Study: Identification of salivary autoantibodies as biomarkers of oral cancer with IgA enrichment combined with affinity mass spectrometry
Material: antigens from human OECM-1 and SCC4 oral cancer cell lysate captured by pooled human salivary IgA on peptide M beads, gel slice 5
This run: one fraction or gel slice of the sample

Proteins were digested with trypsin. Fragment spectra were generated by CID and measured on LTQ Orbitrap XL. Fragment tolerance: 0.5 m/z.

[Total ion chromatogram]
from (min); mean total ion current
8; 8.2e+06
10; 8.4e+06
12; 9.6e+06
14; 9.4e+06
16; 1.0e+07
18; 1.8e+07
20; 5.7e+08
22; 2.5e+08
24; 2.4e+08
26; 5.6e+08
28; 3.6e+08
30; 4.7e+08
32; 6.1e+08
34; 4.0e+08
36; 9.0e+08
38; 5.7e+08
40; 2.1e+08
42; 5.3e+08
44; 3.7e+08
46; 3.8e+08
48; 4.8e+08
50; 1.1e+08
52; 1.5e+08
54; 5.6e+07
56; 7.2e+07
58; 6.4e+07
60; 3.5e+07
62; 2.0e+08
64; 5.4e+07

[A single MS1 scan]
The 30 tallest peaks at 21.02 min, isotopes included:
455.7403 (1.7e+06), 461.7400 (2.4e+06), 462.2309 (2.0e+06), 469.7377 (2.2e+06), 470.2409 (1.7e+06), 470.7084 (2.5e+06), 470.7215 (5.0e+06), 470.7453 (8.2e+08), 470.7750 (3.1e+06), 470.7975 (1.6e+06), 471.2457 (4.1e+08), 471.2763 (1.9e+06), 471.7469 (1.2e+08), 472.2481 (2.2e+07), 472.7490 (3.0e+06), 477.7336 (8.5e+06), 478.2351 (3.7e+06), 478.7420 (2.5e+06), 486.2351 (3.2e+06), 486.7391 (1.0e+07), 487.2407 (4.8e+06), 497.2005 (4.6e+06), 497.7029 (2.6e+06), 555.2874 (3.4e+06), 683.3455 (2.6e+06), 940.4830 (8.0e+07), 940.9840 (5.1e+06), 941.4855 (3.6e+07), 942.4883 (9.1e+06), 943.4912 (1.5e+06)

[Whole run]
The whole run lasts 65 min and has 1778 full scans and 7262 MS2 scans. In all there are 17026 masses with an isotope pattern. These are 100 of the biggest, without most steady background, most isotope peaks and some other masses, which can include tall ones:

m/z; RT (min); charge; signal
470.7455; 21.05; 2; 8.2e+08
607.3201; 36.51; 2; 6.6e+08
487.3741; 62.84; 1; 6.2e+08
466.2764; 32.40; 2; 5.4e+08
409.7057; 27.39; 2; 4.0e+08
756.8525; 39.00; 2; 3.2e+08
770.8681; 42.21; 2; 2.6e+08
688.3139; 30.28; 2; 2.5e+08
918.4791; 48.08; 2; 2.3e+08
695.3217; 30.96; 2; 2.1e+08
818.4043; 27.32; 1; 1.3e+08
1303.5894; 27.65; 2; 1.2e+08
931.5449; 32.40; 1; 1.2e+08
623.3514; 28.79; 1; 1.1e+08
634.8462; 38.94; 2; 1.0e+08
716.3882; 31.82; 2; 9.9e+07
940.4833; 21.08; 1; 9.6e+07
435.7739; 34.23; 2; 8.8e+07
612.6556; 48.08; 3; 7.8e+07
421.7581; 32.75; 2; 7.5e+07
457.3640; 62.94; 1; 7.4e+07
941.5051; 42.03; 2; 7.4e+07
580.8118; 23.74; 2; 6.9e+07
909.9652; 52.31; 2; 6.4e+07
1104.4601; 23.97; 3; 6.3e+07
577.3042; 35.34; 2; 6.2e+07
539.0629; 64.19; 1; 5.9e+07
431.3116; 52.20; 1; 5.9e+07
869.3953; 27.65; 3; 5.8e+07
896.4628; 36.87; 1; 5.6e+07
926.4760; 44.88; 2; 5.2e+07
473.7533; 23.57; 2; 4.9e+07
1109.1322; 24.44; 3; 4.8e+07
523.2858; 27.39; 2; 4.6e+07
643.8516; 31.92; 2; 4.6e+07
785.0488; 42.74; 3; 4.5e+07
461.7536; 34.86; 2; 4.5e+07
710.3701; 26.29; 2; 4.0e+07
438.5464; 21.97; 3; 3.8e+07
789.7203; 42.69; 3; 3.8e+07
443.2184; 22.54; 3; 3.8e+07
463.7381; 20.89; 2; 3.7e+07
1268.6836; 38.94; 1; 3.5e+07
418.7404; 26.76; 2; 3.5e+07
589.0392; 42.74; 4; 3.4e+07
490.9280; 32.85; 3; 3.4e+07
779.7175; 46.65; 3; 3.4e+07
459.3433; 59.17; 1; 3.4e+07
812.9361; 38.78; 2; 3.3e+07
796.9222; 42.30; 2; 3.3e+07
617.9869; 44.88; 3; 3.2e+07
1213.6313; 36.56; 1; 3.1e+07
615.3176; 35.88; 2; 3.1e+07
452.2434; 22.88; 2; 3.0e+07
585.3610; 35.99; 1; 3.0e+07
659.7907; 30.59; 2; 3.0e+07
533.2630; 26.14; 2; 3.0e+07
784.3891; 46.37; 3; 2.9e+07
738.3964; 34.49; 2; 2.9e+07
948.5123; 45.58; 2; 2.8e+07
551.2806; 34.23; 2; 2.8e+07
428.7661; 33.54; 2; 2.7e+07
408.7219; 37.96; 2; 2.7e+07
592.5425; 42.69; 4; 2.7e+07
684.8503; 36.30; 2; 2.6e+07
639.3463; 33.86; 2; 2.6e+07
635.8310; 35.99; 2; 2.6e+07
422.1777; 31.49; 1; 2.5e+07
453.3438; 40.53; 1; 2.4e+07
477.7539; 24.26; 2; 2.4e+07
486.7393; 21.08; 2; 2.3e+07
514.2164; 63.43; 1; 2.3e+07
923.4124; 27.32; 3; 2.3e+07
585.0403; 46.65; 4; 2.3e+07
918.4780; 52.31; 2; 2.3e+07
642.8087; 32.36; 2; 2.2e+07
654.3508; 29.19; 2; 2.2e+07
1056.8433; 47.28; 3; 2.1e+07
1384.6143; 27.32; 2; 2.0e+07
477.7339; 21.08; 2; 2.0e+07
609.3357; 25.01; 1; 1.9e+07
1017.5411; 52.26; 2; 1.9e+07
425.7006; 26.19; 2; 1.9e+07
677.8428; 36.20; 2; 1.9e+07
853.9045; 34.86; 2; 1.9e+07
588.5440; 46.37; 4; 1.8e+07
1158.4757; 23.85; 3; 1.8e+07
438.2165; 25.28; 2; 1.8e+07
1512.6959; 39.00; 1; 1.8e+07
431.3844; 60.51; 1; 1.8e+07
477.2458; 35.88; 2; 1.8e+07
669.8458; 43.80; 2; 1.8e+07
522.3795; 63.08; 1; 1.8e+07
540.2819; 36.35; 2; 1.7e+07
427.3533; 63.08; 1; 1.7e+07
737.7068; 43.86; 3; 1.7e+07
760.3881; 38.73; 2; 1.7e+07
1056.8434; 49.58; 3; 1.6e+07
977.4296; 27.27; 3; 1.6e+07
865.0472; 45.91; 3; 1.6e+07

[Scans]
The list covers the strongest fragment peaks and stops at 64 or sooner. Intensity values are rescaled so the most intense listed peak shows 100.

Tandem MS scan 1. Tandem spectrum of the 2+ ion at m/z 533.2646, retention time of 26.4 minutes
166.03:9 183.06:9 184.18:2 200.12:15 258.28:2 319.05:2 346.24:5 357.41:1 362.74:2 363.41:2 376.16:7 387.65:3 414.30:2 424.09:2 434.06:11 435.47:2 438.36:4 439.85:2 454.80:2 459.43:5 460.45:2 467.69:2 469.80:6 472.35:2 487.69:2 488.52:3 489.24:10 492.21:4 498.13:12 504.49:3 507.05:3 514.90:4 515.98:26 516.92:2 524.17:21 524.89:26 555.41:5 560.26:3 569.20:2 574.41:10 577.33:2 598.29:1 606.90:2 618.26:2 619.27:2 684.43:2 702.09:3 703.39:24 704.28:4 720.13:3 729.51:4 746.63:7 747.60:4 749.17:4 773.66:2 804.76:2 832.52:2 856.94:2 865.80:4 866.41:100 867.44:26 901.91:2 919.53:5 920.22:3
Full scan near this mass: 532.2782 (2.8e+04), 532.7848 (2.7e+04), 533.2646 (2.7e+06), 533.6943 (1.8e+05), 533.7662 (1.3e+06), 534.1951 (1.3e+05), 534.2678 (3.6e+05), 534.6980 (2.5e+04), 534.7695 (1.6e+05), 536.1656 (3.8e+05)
Possible peptides:
1. AQYEDIAQK (0.99)
Protein: Keratin, type II cytoskeletal 1 (KRT1, P04264) (or a close relative), a common contaminant
Peaks accounted for:
166.03 9 n/a
183.06 9 b(2)-NH3
184.18 2 n/a
200.12 15 b(2)
258.28 2 n/a
319.05 2 n/a
346.24 5 n/a
357.41 1 n/a
362.74 2 n/a
363.41 2 n/a
376.16 7 n/a
387.65 3 n/a
414.30 2 n/a
424.09 2 n/a
434.06 11 y(7)++
435.47 2 n/a
438.36 4 n/a
439.85 2 n/a
454.80 2 n/a
459.43 5 y(4)
460.45 2 n/a
467.69 2 n/a
469.80 6 n/a
472.35 2 n/a
487.69 2 n/a
488.52 3 n/a
489.24 10 n/a
492.21 4 b(4)
498.13 12 y(8)++
504.49 3 n/a
507.05 3 n/a
514.90 4 n/a
515.98 26 n/a
516.92 2 n/a
524.17 21 precursor-H2O++
524.89 26 n/a
555.41 5 n/a
560.26 3 n/a
569.20 2 n/a
574.41 10 y(5)
577.33 2 n/a
598.29 1 n/a
606.90 2 n/a
618.26 2 n/a
619.27 2 n/a
684.43 2 n/a
702.09 3 n/a
703.39 24 y(6)
704.28 4 y(6) M+1
720.13 3 n/a
729.51 4 n/a
746.63 7 n/a
747.60 4 n/a
749.17 4 n/a
773.66 2 n/a
804.76 2 n/a
832.52 2 n/a
856.94 2 n/a
865.80 4 n/a
866.41 100 y(7)
867.44 26 y(7) M+1
901.91 2 n/a
919.53 5 b(8)
920.22 3 n/a

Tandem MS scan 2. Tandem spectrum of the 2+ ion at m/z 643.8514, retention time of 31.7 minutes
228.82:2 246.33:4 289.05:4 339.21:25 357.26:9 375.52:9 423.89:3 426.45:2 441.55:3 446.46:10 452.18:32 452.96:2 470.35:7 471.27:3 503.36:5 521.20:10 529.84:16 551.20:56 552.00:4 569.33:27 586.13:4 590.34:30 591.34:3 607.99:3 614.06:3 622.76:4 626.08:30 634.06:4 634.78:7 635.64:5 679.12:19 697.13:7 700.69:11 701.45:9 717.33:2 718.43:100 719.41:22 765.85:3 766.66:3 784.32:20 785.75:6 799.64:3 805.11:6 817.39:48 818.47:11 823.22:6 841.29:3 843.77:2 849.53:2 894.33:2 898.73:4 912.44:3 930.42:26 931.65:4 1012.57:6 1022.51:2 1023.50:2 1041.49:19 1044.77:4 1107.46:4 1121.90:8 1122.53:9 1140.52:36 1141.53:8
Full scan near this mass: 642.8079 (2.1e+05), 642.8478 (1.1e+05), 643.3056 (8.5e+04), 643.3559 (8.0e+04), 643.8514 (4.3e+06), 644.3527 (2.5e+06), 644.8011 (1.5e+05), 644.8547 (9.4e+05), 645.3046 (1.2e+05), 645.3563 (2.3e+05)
Possible peptides:
1. EVQLVQSGAEVK (0.99)
Protein: Immunoglobulin heavy variable 5-51 (IGHV5-51, A0A0C4DH38) (or a close relative)
Peaks accounted for:
228.82 2 n/a
246.33 4 y(2)
289.05 4 n/a
339.21 25 b(3)-H2O
357.26 9 b(3)
375.52 9 y(3)
423.89 3 n/a
426.45 2 n/a
441.55 3 n/a
446.46 10 y(4)
452.18 32 b(4)-H2O
452.96 2 n/a
470.35 7 b(4)
471.27 3 b(4) M+1
503.36 5 y(5)
521.20 10 n/a
529.84 16 y(10)++
551.20 56 b(5)-H2O
552.00 4 b(5)-H2O M+1
569.33 27 b(5)
586.13 4 n/a
590.34 30 y(6)
591.34 3 y(6) M+1
607.99 3 n/a
614.06 3 n/a
622.76 4 n/a
626.08 30 n/a
634.06 4 n/a
634.78 7 n/a
635.64 5 n/a
679.12 19 n/a
697.13 7 n/a
700.69 11 n/a
701.45 9 n/a
717.33 2 n/a
718.43 100 y(7)
719.41 22 y(7) M+1
765.85 3 n/a
766.66 3 n/a
784.32 20 b(7)
785.75 6 n/a
799.64 3 n/a
805.11 6 n/a
817.39 48 y(8)
818.47 11 y(8) M+1
823.22 6 n/a
841.29 3 b(8)
843.77 2 n/a
849.53 2 n/a
894.33 2 b(9)-H2O
898.73 4 n/a
912.44 3 n/a
930.42 26 y(9)
931.65 4 n/a
1012.57 6 n/a
1022.51 2 n/a
1023.50 2 n/a
1041.49 19 b(10)
1044.77 4 n/a
1107.46 4 n/a
1121.90 8 n/a
1122.53 9 b(11)-H2O
1140.52 36 b(11)
1141.53 8 b(11) M+1

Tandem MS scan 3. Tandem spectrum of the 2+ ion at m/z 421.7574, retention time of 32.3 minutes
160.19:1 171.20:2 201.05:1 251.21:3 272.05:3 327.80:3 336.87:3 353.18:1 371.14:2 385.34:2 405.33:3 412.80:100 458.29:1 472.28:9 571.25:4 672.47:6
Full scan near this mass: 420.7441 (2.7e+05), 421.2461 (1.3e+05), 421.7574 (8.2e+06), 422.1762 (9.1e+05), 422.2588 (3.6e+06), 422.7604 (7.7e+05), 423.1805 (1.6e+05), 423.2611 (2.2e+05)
Possible peptides:
1. VATVSLPR (0.99)
Protein: Trypsin (P00761, Sus scrofa), a common contaminant
Peaks accounted for:
160.19 1 n/a
171.20 2 b(2)
201.05 1 n/a
251.21 3 n/a
272.05 3 n/a
327.80 3 y(6)-H2O++
336.87 3 y(6)++
353.18 1 b(4)-H2O
371.14 2 b(4)
385.34 2 n/a
405.33 3 n/a
412.80 100 precursor-H2O++
458.29 1 b(5)
472.28 9 y(4)
571.25 4 n/a
672.47 6 y(6)

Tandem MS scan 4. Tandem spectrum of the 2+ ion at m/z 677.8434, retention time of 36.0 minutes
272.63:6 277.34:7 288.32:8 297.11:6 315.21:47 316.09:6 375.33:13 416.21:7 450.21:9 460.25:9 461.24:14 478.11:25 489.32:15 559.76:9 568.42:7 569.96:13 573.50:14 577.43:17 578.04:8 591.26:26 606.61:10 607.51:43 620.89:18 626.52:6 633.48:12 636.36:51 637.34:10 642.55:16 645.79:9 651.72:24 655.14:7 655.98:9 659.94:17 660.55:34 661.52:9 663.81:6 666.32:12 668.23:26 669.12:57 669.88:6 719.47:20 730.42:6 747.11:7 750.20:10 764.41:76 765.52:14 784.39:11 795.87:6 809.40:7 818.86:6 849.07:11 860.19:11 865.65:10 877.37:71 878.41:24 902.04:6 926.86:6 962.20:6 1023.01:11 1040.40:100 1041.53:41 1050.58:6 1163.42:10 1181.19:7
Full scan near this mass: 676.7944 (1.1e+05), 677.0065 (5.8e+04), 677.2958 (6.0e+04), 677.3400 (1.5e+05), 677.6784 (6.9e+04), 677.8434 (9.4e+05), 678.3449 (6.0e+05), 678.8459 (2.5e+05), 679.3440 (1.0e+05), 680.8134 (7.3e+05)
Possible peptides:
1. NSLYLQM[Oxidation]NSLR (0.50)
2. NTVYLQM[Oxidation]NSLR (0.50)
Protein: Immunoglobulin heavy variable 3-7 (IGHV3-7, P01780) (or a close relative), if the peptide is right
Fragments explained for the first candidate:
272.63 6 n/a
277.34 7 n/a
288.32 8 y(2)
297.11 6 b(3)-H2O
315.21 47 b(3)
316.09 6 n/a
375.33 13 y(3)
416.21 7 n/a
450.21 9 a(4)
460.25 9 b(4)-H2O
461.24 14 b(4)-NH3
478.11 25 b(4)
489.32 15 y(4)
559.76 9 n/a
568.42 7 y(9)-H2O++
569.96 13 n/a
573.50 14 n/a
577.43 17 y(9)++
578.04 8 n/a
591.26 26 b(5)
606.61 10 n/a
607.51 43 n/a
620.89 18 y(10)++
626.52 6 n/a
633.48 12 n/a
636.36 51 y(5)
637.34 10 y(5) M+1
642.55 16 n/a
645.79 9 n/a
651.72 24 n/a
655.14 7 n/a
655.98 9 n/a
659.94 17 n/a
660.55 34 n/a
661.52 9 n/a
663.81 6 n/a
666.32 12 n/a
668.23 26 n/a
669.12 57 precursor-H2O++
669.88 6 n/a
719.47 20 b(6)
730.42 6 n/a
747.11 7 n/a
750.20 10 n/a
764.41 76 y(6)
765.52 14 y(6) M+1
784.39 11 n/a
795.87 6 n/a
809.40 7 n/a
818.86 6 n/a
849.07 11 n/a
860.19 11 n/a
865.65 10 n/a
877.37 71 y(7)
878.41 24 y(7) M+1
902.04 6 n/a
926.86 6 n/a
962.20 6 n/a
1023.01 11 n/a
1040.40 100 y(8)
1041.53 41 y(8) M+1
1050.58 6 b(9)-NH3
1163.42 10 n/a
1181.19 7 n/a

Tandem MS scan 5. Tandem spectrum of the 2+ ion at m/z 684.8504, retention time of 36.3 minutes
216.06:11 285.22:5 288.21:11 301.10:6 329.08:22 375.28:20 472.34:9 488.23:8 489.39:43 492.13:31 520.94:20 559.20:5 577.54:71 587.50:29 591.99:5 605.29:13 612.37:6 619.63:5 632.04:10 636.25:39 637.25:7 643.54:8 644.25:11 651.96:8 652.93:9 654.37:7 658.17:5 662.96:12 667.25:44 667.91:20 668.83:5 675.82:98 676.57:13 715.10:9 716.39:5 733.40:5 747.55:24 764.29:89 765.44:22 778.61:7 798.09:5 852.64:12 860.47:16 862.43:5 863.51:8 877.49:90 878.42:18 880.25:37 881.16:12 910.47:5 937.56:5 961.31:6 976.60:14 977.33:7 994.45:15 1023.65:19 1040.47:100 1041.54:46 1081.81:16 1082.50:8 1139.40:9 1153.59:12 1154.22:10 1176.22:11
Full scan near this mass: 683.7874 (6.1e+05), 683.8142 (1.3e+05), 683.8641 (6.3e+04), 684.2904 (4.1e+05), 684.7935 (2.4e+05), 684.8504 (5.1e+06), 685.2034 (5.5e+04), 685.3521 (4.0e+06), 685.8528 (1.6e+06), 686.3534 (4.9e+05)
Possible peptides:
1. NTLYLQM[Oxidation]NSLR (0.99)
Protein: Immunoglobulin heavy variable 3-30-3 (IGHV3-30-3, P0DP02) (or a close relative)
Peaks accounted for:
216.06 11 b(2)
285.22 5 n/a
288.21 11 y(2)
301.10 6 a(3)
329.08 22 b(3)
375.28 20 y(3)
472.34 9 n/a
488.23 8 n/a
489.39 43 y(4)
492.13 31 b(4)
520.94 20 y(8)++
559.20 5 n/a
577.54 71 y(9)++
587.50 29 n/a
591.99 5 n/a
605.29 13 b(5)
612.37 6 n/a
619.63 5 n/a
632.04 10 n/a
636.25 39 y(5)
637.25 7 y(5) M+1
643.54 8 n/a
644.25 11 n/a
651.96 8 n/a
652.93 9 n/a
654.37 7 n/a
658.17 5 n/a
662.96 12 n/a
667.25 44 n/a
667.91 20 n/a
668.83 5 n/a
675.82 98 precursor-H2O++
676.57 13 n/a
715.10 9 n/a
716.39 5 b(6)-NH3
733.40 5 b(6)
747.55 24 n/a
764.29 89 y(6)
765.44 22 y(6) M+1
778.61 7 n/a
798.09 5 n/a
852.64 12 n/a
860.47 16 y(7)-NH3
862.43 5 b(7)-H2O
863.51 8 n/a
877.49 90 y(7)
878.42 18 y(7) M+1
880.25 37 b(7)
881.16 12 b(7) M+1
910.47 5 n/a
937.56 5 n/a
961.31 6 n/a
976.60 14 n/a
977.33 7 b(8)-NH3
994.45 15 b(8)
1023.65 19 n/a
1040.47 100 y(8)
1041.54 46 y(8) M+1
1081.81 16 n/a
1082.50 8 n/a
1139.40 9 n/a
1153.59 12 y(9)
1154.22 10 n/a
1176.22 11 n/a

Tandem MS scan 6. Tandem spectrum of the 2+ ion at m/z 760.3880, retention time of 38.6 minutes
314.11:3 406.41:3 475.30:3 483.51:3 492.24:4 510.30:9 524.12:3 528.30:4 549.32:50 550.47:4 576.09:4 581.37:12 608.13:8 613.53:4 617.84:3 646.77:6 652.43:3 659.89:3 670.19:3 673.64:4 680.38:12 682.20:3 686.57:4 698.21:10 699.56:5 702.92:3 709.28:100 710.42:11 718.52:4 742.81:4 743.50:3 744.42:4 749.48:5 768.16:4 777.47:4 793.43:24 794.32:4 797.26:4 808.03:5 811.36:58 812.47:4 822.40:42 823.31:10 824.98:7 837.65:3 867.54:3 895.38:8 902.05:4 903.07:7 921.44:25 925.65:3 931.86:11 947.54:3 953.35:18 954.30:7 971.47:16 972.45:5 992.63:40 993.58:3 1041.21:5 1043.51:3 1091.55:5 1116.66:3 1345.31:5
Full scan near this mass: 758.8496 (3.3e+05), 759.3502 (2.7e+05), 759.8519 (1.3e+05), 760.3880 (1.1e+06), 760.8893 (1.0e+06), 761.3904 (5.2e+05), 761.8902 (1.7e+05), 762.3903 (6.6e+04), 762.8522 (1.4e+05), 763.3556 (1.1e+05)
Possible peptides:
1. GVAGGSVAVLC[Carbamidomethyl]PYNR (0.99)
Protein: Polymeric immunoglobulin receptor (PIGR, P01833)
Peaks accounted for:
314.11 3 a(5)
406.41 3 n/a
475.30 3 n/a
483.51 3 n/a
492.24 4 n/a
510.30 9 b(7)-H2O
524.12 3 n/a
528.30 4 b(7)
549.32 50 y(4)
550.47 4 y(4) M+1
576.09 4 n/a
581.37 12 b(8)-H2O
608.13 8 n/a
613.53 4 n/a
617.84 3 n/a
646.77 6 y(12)++
652.43 3 n/a
659.89 3 n/a
670.19 3 n/a
673.64 4 n/a
680.38 12 b(9)-H2O
682.20 3 n/a
686.57 4 n/a
698.21 10 b(9)
699.56 5 n/a
702.92 3 n/a
709.28 100 y(5)
710.42 11 y(5) M+1
718.52 4 n/a
742.81 4 n/a
743.50 3 n/a
744.42 4 n/a
749.48 5 n/a
768.16 4 n/a
777.47 4 n/a
793.43 24 b(10)-H2O
794.32 4 b(10)-H2O M+1
797.26 4 n/a
808.03 5 n/a
811.36 58 b(10)
812.47 4 b(10) M+1
822.40 42 y(6)
823.31 10 y(6) M+1
824.98 7 n/a
837.65 3 n/a
867.54 3 n/a
895.38 8 n/a
902.05 4 n/a
903.07 7 n/a
921.44 25 y(7)
925.65 3 n/a
931.86 11 n/a
947.54 3 n/a
953.35 18 b(11)-H2O
954.30 7 b(11)-H2O M+1
971.47 16 b(11)
972.45 5 b(11) M+1
992.63 40 y(8)
993.58 3 y(8) M+1
1041.21 5 n/a
1043.51 3 n/a
1091.55 5 y(9)
1116.66 3 n/a
1345.31 5 n/a

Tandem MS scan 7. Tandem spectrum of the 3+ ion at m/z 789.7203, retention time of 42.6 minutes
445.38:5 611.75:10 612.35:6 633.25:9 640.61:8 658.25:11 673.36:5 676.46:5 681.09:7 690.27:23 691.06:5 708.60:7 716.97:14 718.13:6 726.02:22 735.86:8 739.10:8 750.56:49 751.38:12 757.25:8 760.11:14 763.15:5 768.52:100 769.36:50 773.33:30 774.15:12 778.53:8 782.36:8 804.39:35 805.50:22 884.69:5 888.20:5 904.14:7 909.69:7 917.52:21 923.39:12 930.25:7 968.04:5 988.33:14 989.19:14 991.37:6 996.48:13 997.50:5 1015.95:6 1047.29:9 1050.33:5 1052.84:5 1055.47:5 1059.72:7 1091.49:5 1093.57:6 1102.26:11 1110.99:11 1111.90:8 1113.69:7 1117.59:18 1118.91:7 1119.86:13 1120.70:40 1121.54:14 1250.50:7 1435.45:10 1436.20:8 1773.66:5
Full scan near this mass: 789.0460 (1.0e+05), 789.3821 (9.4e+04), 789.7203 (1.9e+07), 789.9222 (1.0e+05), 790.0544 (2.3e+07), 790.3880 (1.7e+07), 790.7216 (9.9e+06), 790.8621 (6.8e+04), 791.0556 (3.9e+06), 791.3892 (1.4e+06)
Possible peptides:
1. KGETFSC[Carbamidomethyl]M[Oxidation]VGHEALPLAFTQK (0.99)
Protein: Immunoglobulin alpha-2 heavy chain (P0DOX2) (or a close relative)
Peaks accounted for:
445.38 5 n/a
611.75 10 n/a
612.35 6 n/a
633.25 9 b(6)-NH3
640.61 8 n/a
658.25 11 n/a
673.36 5 n/a
676.46 5 n/a
681.09 7 n/a
690.27 23 b(12)++ or y(6)-NH3
691.06 5 n/a
708.60 7 n/a
716.97 14 b(13)-H2O++
718.13 6 n/a
726.02 22 b(13)++
735.86 8 n/a
739.10 8 n/a
750.56 49 n/a
751.38 12 n/a
757.25 8 n/a
760.11 14 n/a
763.15 5 n/a
768.52 100 n/a
769.36 50 n/a
773.33 30 b(14)-H2O++
774.15 12 n/a
778.53 8 n/a
782.36 8 n/a
804.39 35 y(7)
805.50 22 y(7) M+1
884.69 5 n/a
888.20 5 n/a
904.14 7 n/a
909.69 7 n/a
917.52 21 y(8)
923.39 12 b(17)++
930.25 7 n/a
968.04 5 n/a
988.33 14 n/a
989.19 14 n/a
991.37 6 n/a
996.48 13 b(18)++
997.50 5 n/a
1015.95 6 n/a
1047.29 9 b(19)++
1050.33 5 n/a
1052.84 5 n/a
1055.47 5 n/a
1059.72 7 n/a
1091.49 5 y(19)++
1093.57 6 n/a
1102.26 11 b(20)-H2O++
1110.99 11 b(20)++ or y(20)-H2O++
1111.90 8 n/a
1113.69 7 n/a
1117.59 18 y(10)
1118.91 7 n/a
1119.86 13 y(20)++
1120.70 40 n/a
1121.54 14 n/a
1250.50 7 b(11)
1435.45 10 n/a
1436.20 8 n/a
1773.66 5 b(16)

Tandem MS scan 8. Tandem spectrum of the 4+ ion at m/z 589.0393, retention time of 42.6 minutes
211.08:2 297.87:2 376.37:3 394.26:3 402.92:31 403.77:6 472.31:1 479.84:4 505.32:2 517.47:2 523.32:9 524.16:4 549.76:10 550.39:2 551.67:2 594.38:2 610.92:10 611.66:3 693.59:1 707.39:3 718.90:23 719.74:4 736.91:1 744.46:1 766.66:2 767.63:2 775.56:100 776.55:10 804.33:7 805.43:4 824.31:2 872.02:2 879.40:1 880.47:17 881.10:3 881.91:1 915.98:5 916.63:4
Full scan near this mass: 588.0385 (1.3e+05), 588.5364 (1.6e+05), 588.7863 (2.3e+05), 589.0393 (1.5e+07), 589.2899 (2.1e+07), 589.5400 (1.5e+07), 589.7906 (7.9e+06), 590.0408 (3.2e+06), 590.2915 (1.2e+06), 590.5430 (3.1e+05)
Possible peptides:
1. KGDTFSC[Carbamidomethyl]M[Oxidation]VGHEALPLAFTQK (0.99)
Protein: Immunoglobulin heavy constant alpha 1 (IGHA1, P01876)
Peaks accounted for:
211.08 2 n/a
297.87 2 n/a
376.37 3 y(3)
394.26 3 n/a
402.92 31 y(7)++
403.77 6 n/a
472.31 1 n/a
479.84 4 n/a
505.32 2 y(4)-H2O
517.47 2 n/a
523.32 9 y(4)
524.16 4 y(4) M+1
549.76 10 b(15)+++
550.39 2 n/a
551.67 2 n/a
594.38 2 n/a
610.92 10 n/a
611.66 3 n/a
693.59 1 n/a
707.39 3 y(6)
718.90 23 b(13)++
719.74 4 n/a
736.91 1 n/a
744.46 1 n/a
766.66 2 n/a
767.63 2 n/a
775.56 100 b(14)++
776.55 10 n/a
804.33 7 y(7)
805.43 4 y(7) M+1
824.31 2 n/a
872.02 2 n/a
879.40 1 n/a
880.47 17 b(16)++
881.10 3 n/a
881.91 1 n/a
915.98 5 b(17)++
916.63 4 n/a

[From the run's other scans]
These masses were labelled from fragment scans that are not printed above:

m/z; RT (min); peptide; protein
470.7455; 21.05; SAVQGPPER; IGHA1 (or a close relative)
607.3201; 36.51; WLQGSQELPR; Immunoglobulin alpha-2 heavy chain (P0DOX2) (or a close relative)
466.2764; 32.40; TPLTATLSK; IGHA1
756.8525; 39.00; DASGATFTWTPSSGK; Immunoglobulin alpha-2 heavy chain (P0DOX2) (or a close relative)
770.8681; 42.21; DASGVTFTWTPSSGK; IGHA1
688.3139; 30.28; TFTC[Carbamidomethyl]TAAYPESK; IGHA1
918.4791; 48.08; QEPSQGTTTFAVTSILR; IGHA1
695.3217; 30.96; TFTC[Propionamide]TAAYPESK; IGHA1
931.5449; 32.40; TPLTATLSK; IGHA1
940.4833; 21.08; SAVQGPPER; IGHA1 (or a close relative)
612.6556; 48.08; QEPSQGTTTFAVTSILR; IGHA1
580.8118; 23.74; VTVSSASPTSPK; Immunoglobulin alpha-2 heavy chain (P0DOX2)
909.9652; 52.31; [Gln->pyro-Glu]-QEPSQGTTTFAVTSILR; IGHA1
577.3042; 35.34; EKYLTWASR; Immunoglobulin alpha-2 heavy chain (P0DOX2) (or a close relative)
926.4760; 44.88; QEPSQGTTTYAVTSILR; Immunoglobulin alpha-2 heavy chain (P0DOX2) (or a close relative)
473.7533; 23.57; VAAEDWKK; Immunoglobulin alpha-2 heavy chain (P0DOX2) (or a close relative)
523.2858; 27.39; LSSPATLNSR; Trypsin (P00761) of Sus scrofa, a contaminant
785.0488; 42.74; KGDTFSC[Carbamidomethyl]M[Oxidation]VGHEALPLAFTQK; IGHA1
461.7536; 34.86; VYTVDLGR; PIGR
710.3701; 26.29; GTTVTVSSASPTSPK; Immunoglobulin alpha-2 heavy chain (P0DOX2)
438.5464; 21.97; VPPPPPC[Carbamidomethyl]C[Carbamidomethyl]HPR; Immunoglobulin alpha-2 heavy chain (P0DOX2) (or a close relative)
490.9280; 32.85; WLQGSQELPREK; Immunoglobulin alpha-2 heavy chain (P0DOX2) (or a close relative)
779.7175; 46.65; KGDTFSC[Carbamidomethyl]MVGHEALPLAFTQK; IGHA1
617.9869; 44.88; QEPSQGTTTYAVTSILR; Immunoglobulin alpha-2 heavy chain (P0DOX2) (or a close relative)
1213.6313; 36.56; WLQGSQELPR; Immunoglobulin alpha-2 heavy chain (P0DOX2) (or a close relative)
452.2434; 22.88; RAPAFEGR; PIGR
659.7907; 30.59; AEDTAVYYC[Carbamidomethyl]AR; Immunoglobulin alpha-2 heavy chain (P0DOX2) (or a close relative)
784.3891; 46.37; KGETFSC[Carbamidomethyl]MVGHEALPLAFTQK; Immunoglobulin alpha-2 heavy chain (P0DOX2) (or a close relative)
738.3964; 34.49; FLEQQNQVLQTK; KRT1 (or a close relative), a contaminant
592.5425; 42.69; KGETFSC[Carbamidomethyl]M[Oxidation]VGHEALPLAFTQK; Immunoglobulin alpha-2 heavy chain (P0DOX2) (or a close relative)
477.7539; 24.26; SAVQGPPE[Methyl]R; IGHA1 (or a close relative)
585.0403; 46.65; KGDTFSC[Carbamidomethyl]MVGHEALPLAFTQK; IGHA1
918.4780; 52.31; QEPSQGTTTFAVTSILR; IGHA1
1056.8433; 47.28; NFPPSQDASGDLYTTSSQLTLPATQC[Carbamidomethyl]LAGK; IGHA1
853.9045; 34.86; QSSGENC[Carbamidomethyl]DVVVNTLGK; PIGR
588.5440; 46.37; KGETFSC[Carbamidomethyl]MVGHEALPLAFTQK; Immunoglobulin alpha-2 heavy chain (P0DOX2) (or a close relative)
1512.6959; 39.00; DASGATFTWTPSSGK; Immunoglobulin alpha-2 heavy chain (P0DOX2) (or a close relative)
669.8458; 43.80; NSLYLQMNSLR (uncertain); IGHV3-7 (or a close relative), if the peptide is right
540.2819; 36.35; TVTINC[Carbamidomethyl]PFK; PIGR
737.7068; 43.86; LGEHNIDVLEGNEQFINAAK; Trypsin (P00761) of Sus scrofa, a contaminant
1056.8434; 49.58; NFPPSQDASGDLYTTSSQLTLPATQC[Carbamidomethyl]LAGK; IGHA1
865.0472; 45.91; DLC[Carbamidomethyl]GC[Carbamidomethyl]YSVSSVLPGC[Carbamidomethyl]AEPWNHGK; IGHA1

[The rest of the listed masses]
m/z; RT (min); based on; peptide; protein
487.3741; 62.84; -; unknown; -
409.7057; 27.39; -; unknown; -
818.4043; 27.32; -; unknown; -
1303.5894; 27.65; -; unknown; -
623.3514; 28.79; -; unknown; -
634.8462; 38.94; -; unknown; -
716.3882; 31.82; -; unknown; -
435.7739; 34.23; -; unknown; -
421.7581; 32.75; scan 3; VATVSLPR; Trypsin (P00761) of Sus scrofa, a contaminant
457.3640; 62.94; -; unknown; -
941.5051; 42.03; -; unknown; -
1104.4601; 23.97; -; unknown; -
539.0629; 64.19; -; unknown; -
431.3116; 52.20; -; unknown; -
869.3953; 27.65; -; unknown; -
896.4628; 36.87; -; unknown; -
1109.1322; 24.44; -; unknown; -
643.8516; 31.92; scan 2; EVQLVQSGAEVK; IGHV5-51 (or a close relative)
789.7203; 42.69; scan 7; KGETFSC[Carbamidomethyl]M[Oxidation]VGHEALPLAFTQK; Immunoglobulin alpha-2 heavy chain (P0DOX2) (or a close relative)
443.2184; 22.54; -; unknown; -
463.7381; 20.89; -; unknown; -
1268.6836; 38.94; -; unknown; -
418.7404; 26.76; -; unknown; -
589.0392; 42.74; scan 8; KGDTFSC[Carbamidomethyl]M[Oxidation]VGHEALPLAFTQK; IGHA1
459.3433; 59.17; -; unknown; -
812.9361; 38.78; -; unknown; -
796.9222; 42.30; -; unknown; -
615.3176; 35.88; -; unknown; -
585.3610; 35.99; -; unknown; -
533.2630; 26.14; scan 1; AQYEDIAQK; KRT1 (or a close relative), a contaminant
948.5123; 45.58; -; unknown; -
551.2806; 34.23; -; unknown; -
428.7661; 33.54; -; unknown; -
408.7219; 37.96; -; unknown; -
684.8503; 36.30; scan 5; NTLYLQM[Oxidation]NSLR; IGHV3-30-3 (or a close relative)
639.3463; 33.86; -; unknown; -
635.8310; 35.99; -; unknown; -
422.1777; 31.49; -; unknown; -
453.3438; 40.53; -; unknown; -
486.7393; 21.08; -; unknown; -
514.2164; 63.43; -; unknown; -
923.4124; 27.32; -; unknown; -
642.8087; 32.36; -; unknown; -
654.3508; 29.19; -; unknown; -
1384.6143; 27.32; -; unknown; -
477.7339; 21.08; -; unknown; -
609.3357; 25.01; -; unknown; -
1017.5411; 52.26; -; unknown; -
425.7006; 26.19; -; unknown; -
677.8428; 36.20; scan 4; NSLYLQM[Oxidation]NSLR (uncertain); IGHV3-7 (or a close relative), if the peptide is right
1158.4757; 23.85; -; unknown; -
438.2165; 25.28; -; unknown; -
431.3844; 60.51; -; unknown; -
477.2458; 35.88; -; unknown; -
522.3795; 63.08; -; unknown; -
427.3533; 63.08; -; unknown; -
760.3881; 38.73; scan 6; GVAGGSVAVLC[Carbamidomethyl]PYNR; PIGR
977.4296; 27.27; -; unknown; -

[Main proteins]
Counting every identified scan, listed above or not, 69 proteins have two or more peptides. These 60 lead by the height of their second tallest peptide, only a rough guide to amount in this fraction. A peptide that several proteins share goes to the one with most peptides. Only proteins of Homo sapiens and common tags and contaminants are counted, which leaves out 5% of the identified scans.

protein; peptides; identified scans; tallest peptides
Immunoglobulin heavy constant alpha 1 (IGHA1, P01876); 21; 514; 8.2e+08 5.4e+08 2.6e+08
Immunoglobulin alpha-2 heavy chain (P0DOX2); 36; 412; 6.6e+08 3.2e+08 2.7e+08
Trypsin (P00761, Sus scrofa), a common contaminant; 5; 35; 7.5e+07 4.6e+07 1.7e+07
Polymeric immunoglobulin receptor (PIGR, P01833); 34; 147; 4.5e+07 3.0e+07 1.9e+07
Keratin, type II cytoskeletal 1 (KRT1, P04264), a common contaminant; 41; 111; 3.0e+07 2.9e+07 1.3e+07
Immunoglobulin heavy variable 3-7 (IGHV3-7, P01780); 7; 15; 1.9e+07 1.3e+07 6.3e+06
Keratin, type I cytoskeletal 9 (KRT9, P35527), a common contaminant; 18; 37; 1.1e+07 1.0e+07 9.8e+06
Keratin, type I cytoskeletal 10 (KRT10, P13645), a common contaminant; 30; 67; 1.3e+07 9.9e+06 8.5e+06
Immunoglobulin heavy variable 3-30-3 (IGHV3-30-3, P0DP02) (or a close relative); 6; 24; 2.6e+07 9.0e+06 3.0e+06
BPI fold-containing family B member 2 (BPIFB2, Q8N4F0); 9; 24; 9.9e+06 7.3e+06 6.9e+06
Immunoglobulin heavy variable 4-39 (IGHV4-39, P01824) (or a close relative); 8; 21; 8.5e+06 6.1e+06 4.0e+06
Keratin, type II cytoskeletal 2 epidermal (KRT2, P35908), a common contaminant; 27; 55; 1.5e+07 4.5e+06 3.9e+06
Immunoglobulin heavy variable 5-51 (IGHV5-51, A0A0C4DH38); 8; 19; 4.6e+07 2.4e+06 1.1e+06
Alpha-S1-casein (CSN1S1, P02662, Bos taurus), a common contaminant; 4; 12; 4.2e+06 2.3e+06 1.5e+06
BPI fold-containing family B member 1 (BPIFB1, Q8TDL5); 11; 25; 2.9e+06 2.1e+06 1.8e+06
Keratin, type II cytoskeletal 5 (KRT5, P13647), a common contaminant; 9; 19; 2.6e+06 2.0e+06 2.0e+06
Immunoglobulin heavy variable 1-18 (IGHV1-18, A0A0C4DH31); 9; 21; 1.4e+07 1.9e+06 8.9e+05
Pyruvate kinase PKM (PKM, P14618); 11; 18; 1.9e+06 1.8e+06 1.3e+06
Keratin, type I cytoskeletal 14 (KRT14, P02533), a common contaminant; 10; 18; 1.8e+06 1.6e+06 1.5e+06
Actin, cytoplasmic 2 (ACTG1, P63261) (or a close relative); 8; 16; 1.6e+06 1.5e+06 9.1e+05
Immunoglobulin heavy variable 3-72 (IGHV3-72, A0A0B4J1Y9); 5; 14; 4.7e+06 1.5e+06 9.3e+05
Immunoglobulin heavy variable 3-49 (IGHV3-49, A0A0A0MS15); 3; 11; 3.3e+06 1.5e+06 1.3e+06
Immunoglobulin heavy variable 3-64D (IGHV3-64D, A0A0J9YX35); 3; 11; 2.2e+06 1.4e+06 6.0e+05
Immunoglobulin heavy variable 3-15 (IGHV3-15, A0A0B4J1V0); 5; 19; 3.7e+06 1.2e+06 1.1e+06
Immunoglobulin heavy variable 1-3 (IGHV1-3, A0A0C4DH29); 2; 8; 9.7e+06 1.2e+06
Albumin (ALB, P02768); 9; 18; 2.8e+06 1.0e+06 7.3e+05
Immunoglobulin epsilon heavy chain (P0DOX4); 2; 3; 1.3e+07 1.0e+06
Keratin, type II cytoskeletal 6A (KRT6A, P02538), a common contaminant; 10; 18; 1.2e+06 9.7e+05 9.6e+05
Alpha-S2-casein (CSN1S2, P02663, Bos taurus), a common contaminant; 5; 9; 1.6e+06 8.8e+05 5.8e+05
Transketolase (TKT, P29401); 9; 15; 1.3e+06 7.8e+05 6.4e+05
Immunoglobulin delta heavy chain (P0DOX3); 2; 3; 1.1e+06 7.7e+05
Leukotriene A-4 hydrolase (LTA4H, P09960); 6; 10; 7.9e+05 7.1e+05 2.9e+05
Immunoglobulin gamma-1 heavy chain (P0DOX5); 3; 5; 4.8e+06 6.8e+05 5.9e+05
Probable non-functional immunoglobulin heavy variable 3-38 (IGHV3-38, A0A0C4DH36); 2; 7; 1.3e+06 6.6e+05
Phospholipid transfer protein (PLTP, P55058); 2; 3; 6.8e+05 6.2e+05
Immunoglobulin lambda-1 light chain (P0DOX8) (or a close relative); 3; 11; 1.1e+06 6.1e+05 7.8e+04
Heat shock cognate 71 kDa protein (HSPA8, P11142); 10; 17; 9.0e+05 5.9e+05 5.7e+05
Plastin-2 (LCP1, P13796); 6; 11; 9.0e+05 5.0e+05 2.5e+05
Tubulin alpha-1A chain (TUBA1A, Q71U36) (or a close relative); 5; 9; 6.9e+05 4.8e+05 3.1e+05
Alpha-amylase 1A (AMY1A, P0DUB6); 7; 15; 1.3e+06 4.7e+05 3.6e+05
Immunoglobulin heavy constant mu (IGHM, P01871) (or a close relative); 4; 8; 1.0e+06 4.6e+05 4.4e+05
Keratin, type I cytoskeletal 16 (KRT16, P08779), a common contaminant; 5; 9; 1.2e+06 4.3e+05 4.1e+05
Complement C3 (C3, P01024); 7; 14; 4.6e+05 4.1e+05 4.0e+05
Heat shock protein HSP 90-beta (HSP90AB1, P08238); 4; 7; 7.2e+05 4.0e+05 2.9e+05
Hornerin (HRNR, Q86YZ3), a common contaminant; 7; 13; 6.8e+05 2.8e+05 1.4e+05
Heat shock 70 kDa protein 1A (HSPA1A, P0DMV8); 3; 3; 4.0e+05 2.8e+05 0
Probable ATP-dependent RNA helicase DDX5 (DDX5, P17844); 2; 2; 3.9e+05 2.4e+05
Immunoglobulin heavy variable 4-28 (IGHV4-28, A0A0C4DH34); 3; 4; 5.0e+06 2.3e+05 0
Immunoglobulin lambda constant 2 (IGLC2, P0DOY2) (or a close relative); 2; 4; 1.4e+06 2.2e+05
Immunoglobulin kappa light chain (P0DOX7) (or a close relative); 4; 13; 5.1e+05 2.1e+05 1.8e+05
Prelamin-A/C (LMNA, P02545); 2; 5; 2.3e+05 2.0e+05
Coronin-1A (CORO1A, P31146); 2; 3; 2.1e+05 2.0e+05
Kappa-casein (CSN3, P02668, Bos taurus), a common contaminant; 3; 10; 1.3e+06 1.9e+05 1.1e+05
Glucose-6-phosphate isomerase (GPI, P06744); 3; 8; 3.9e+05 1.9e+05 0
IgGFc-binding protein (FCGBP, Q9Y6R7); 2; 4; 2.4e+05 1.9e+05
Heat shock protein HSP 90-alpha (HSP90AA1, P07900); 2; 2; 2.5e+05 1.8e+05
ATPase family AAA domain-containing protein 3A (ATAD3A, Q9NVI7) (or a close relative); 2; 2; 2.0e+05 1.8e+05
SERPINE1 mRNA-binding protein 1 (SERBP1, Q8NC51); 3; 5; 2.5e+05 1.6e+05 0
Brain acid soluble protein 1 (BASP1, P80723); 7; 12; 3.0e+05 1.5e+05 1.4e+05
Dolichyl-diphosphooligosaccharide--protein glycosyltransferase subunit 1 (RPN1, P04843); 3; 5; 3.1e+05 1.4e+05 1.4e+05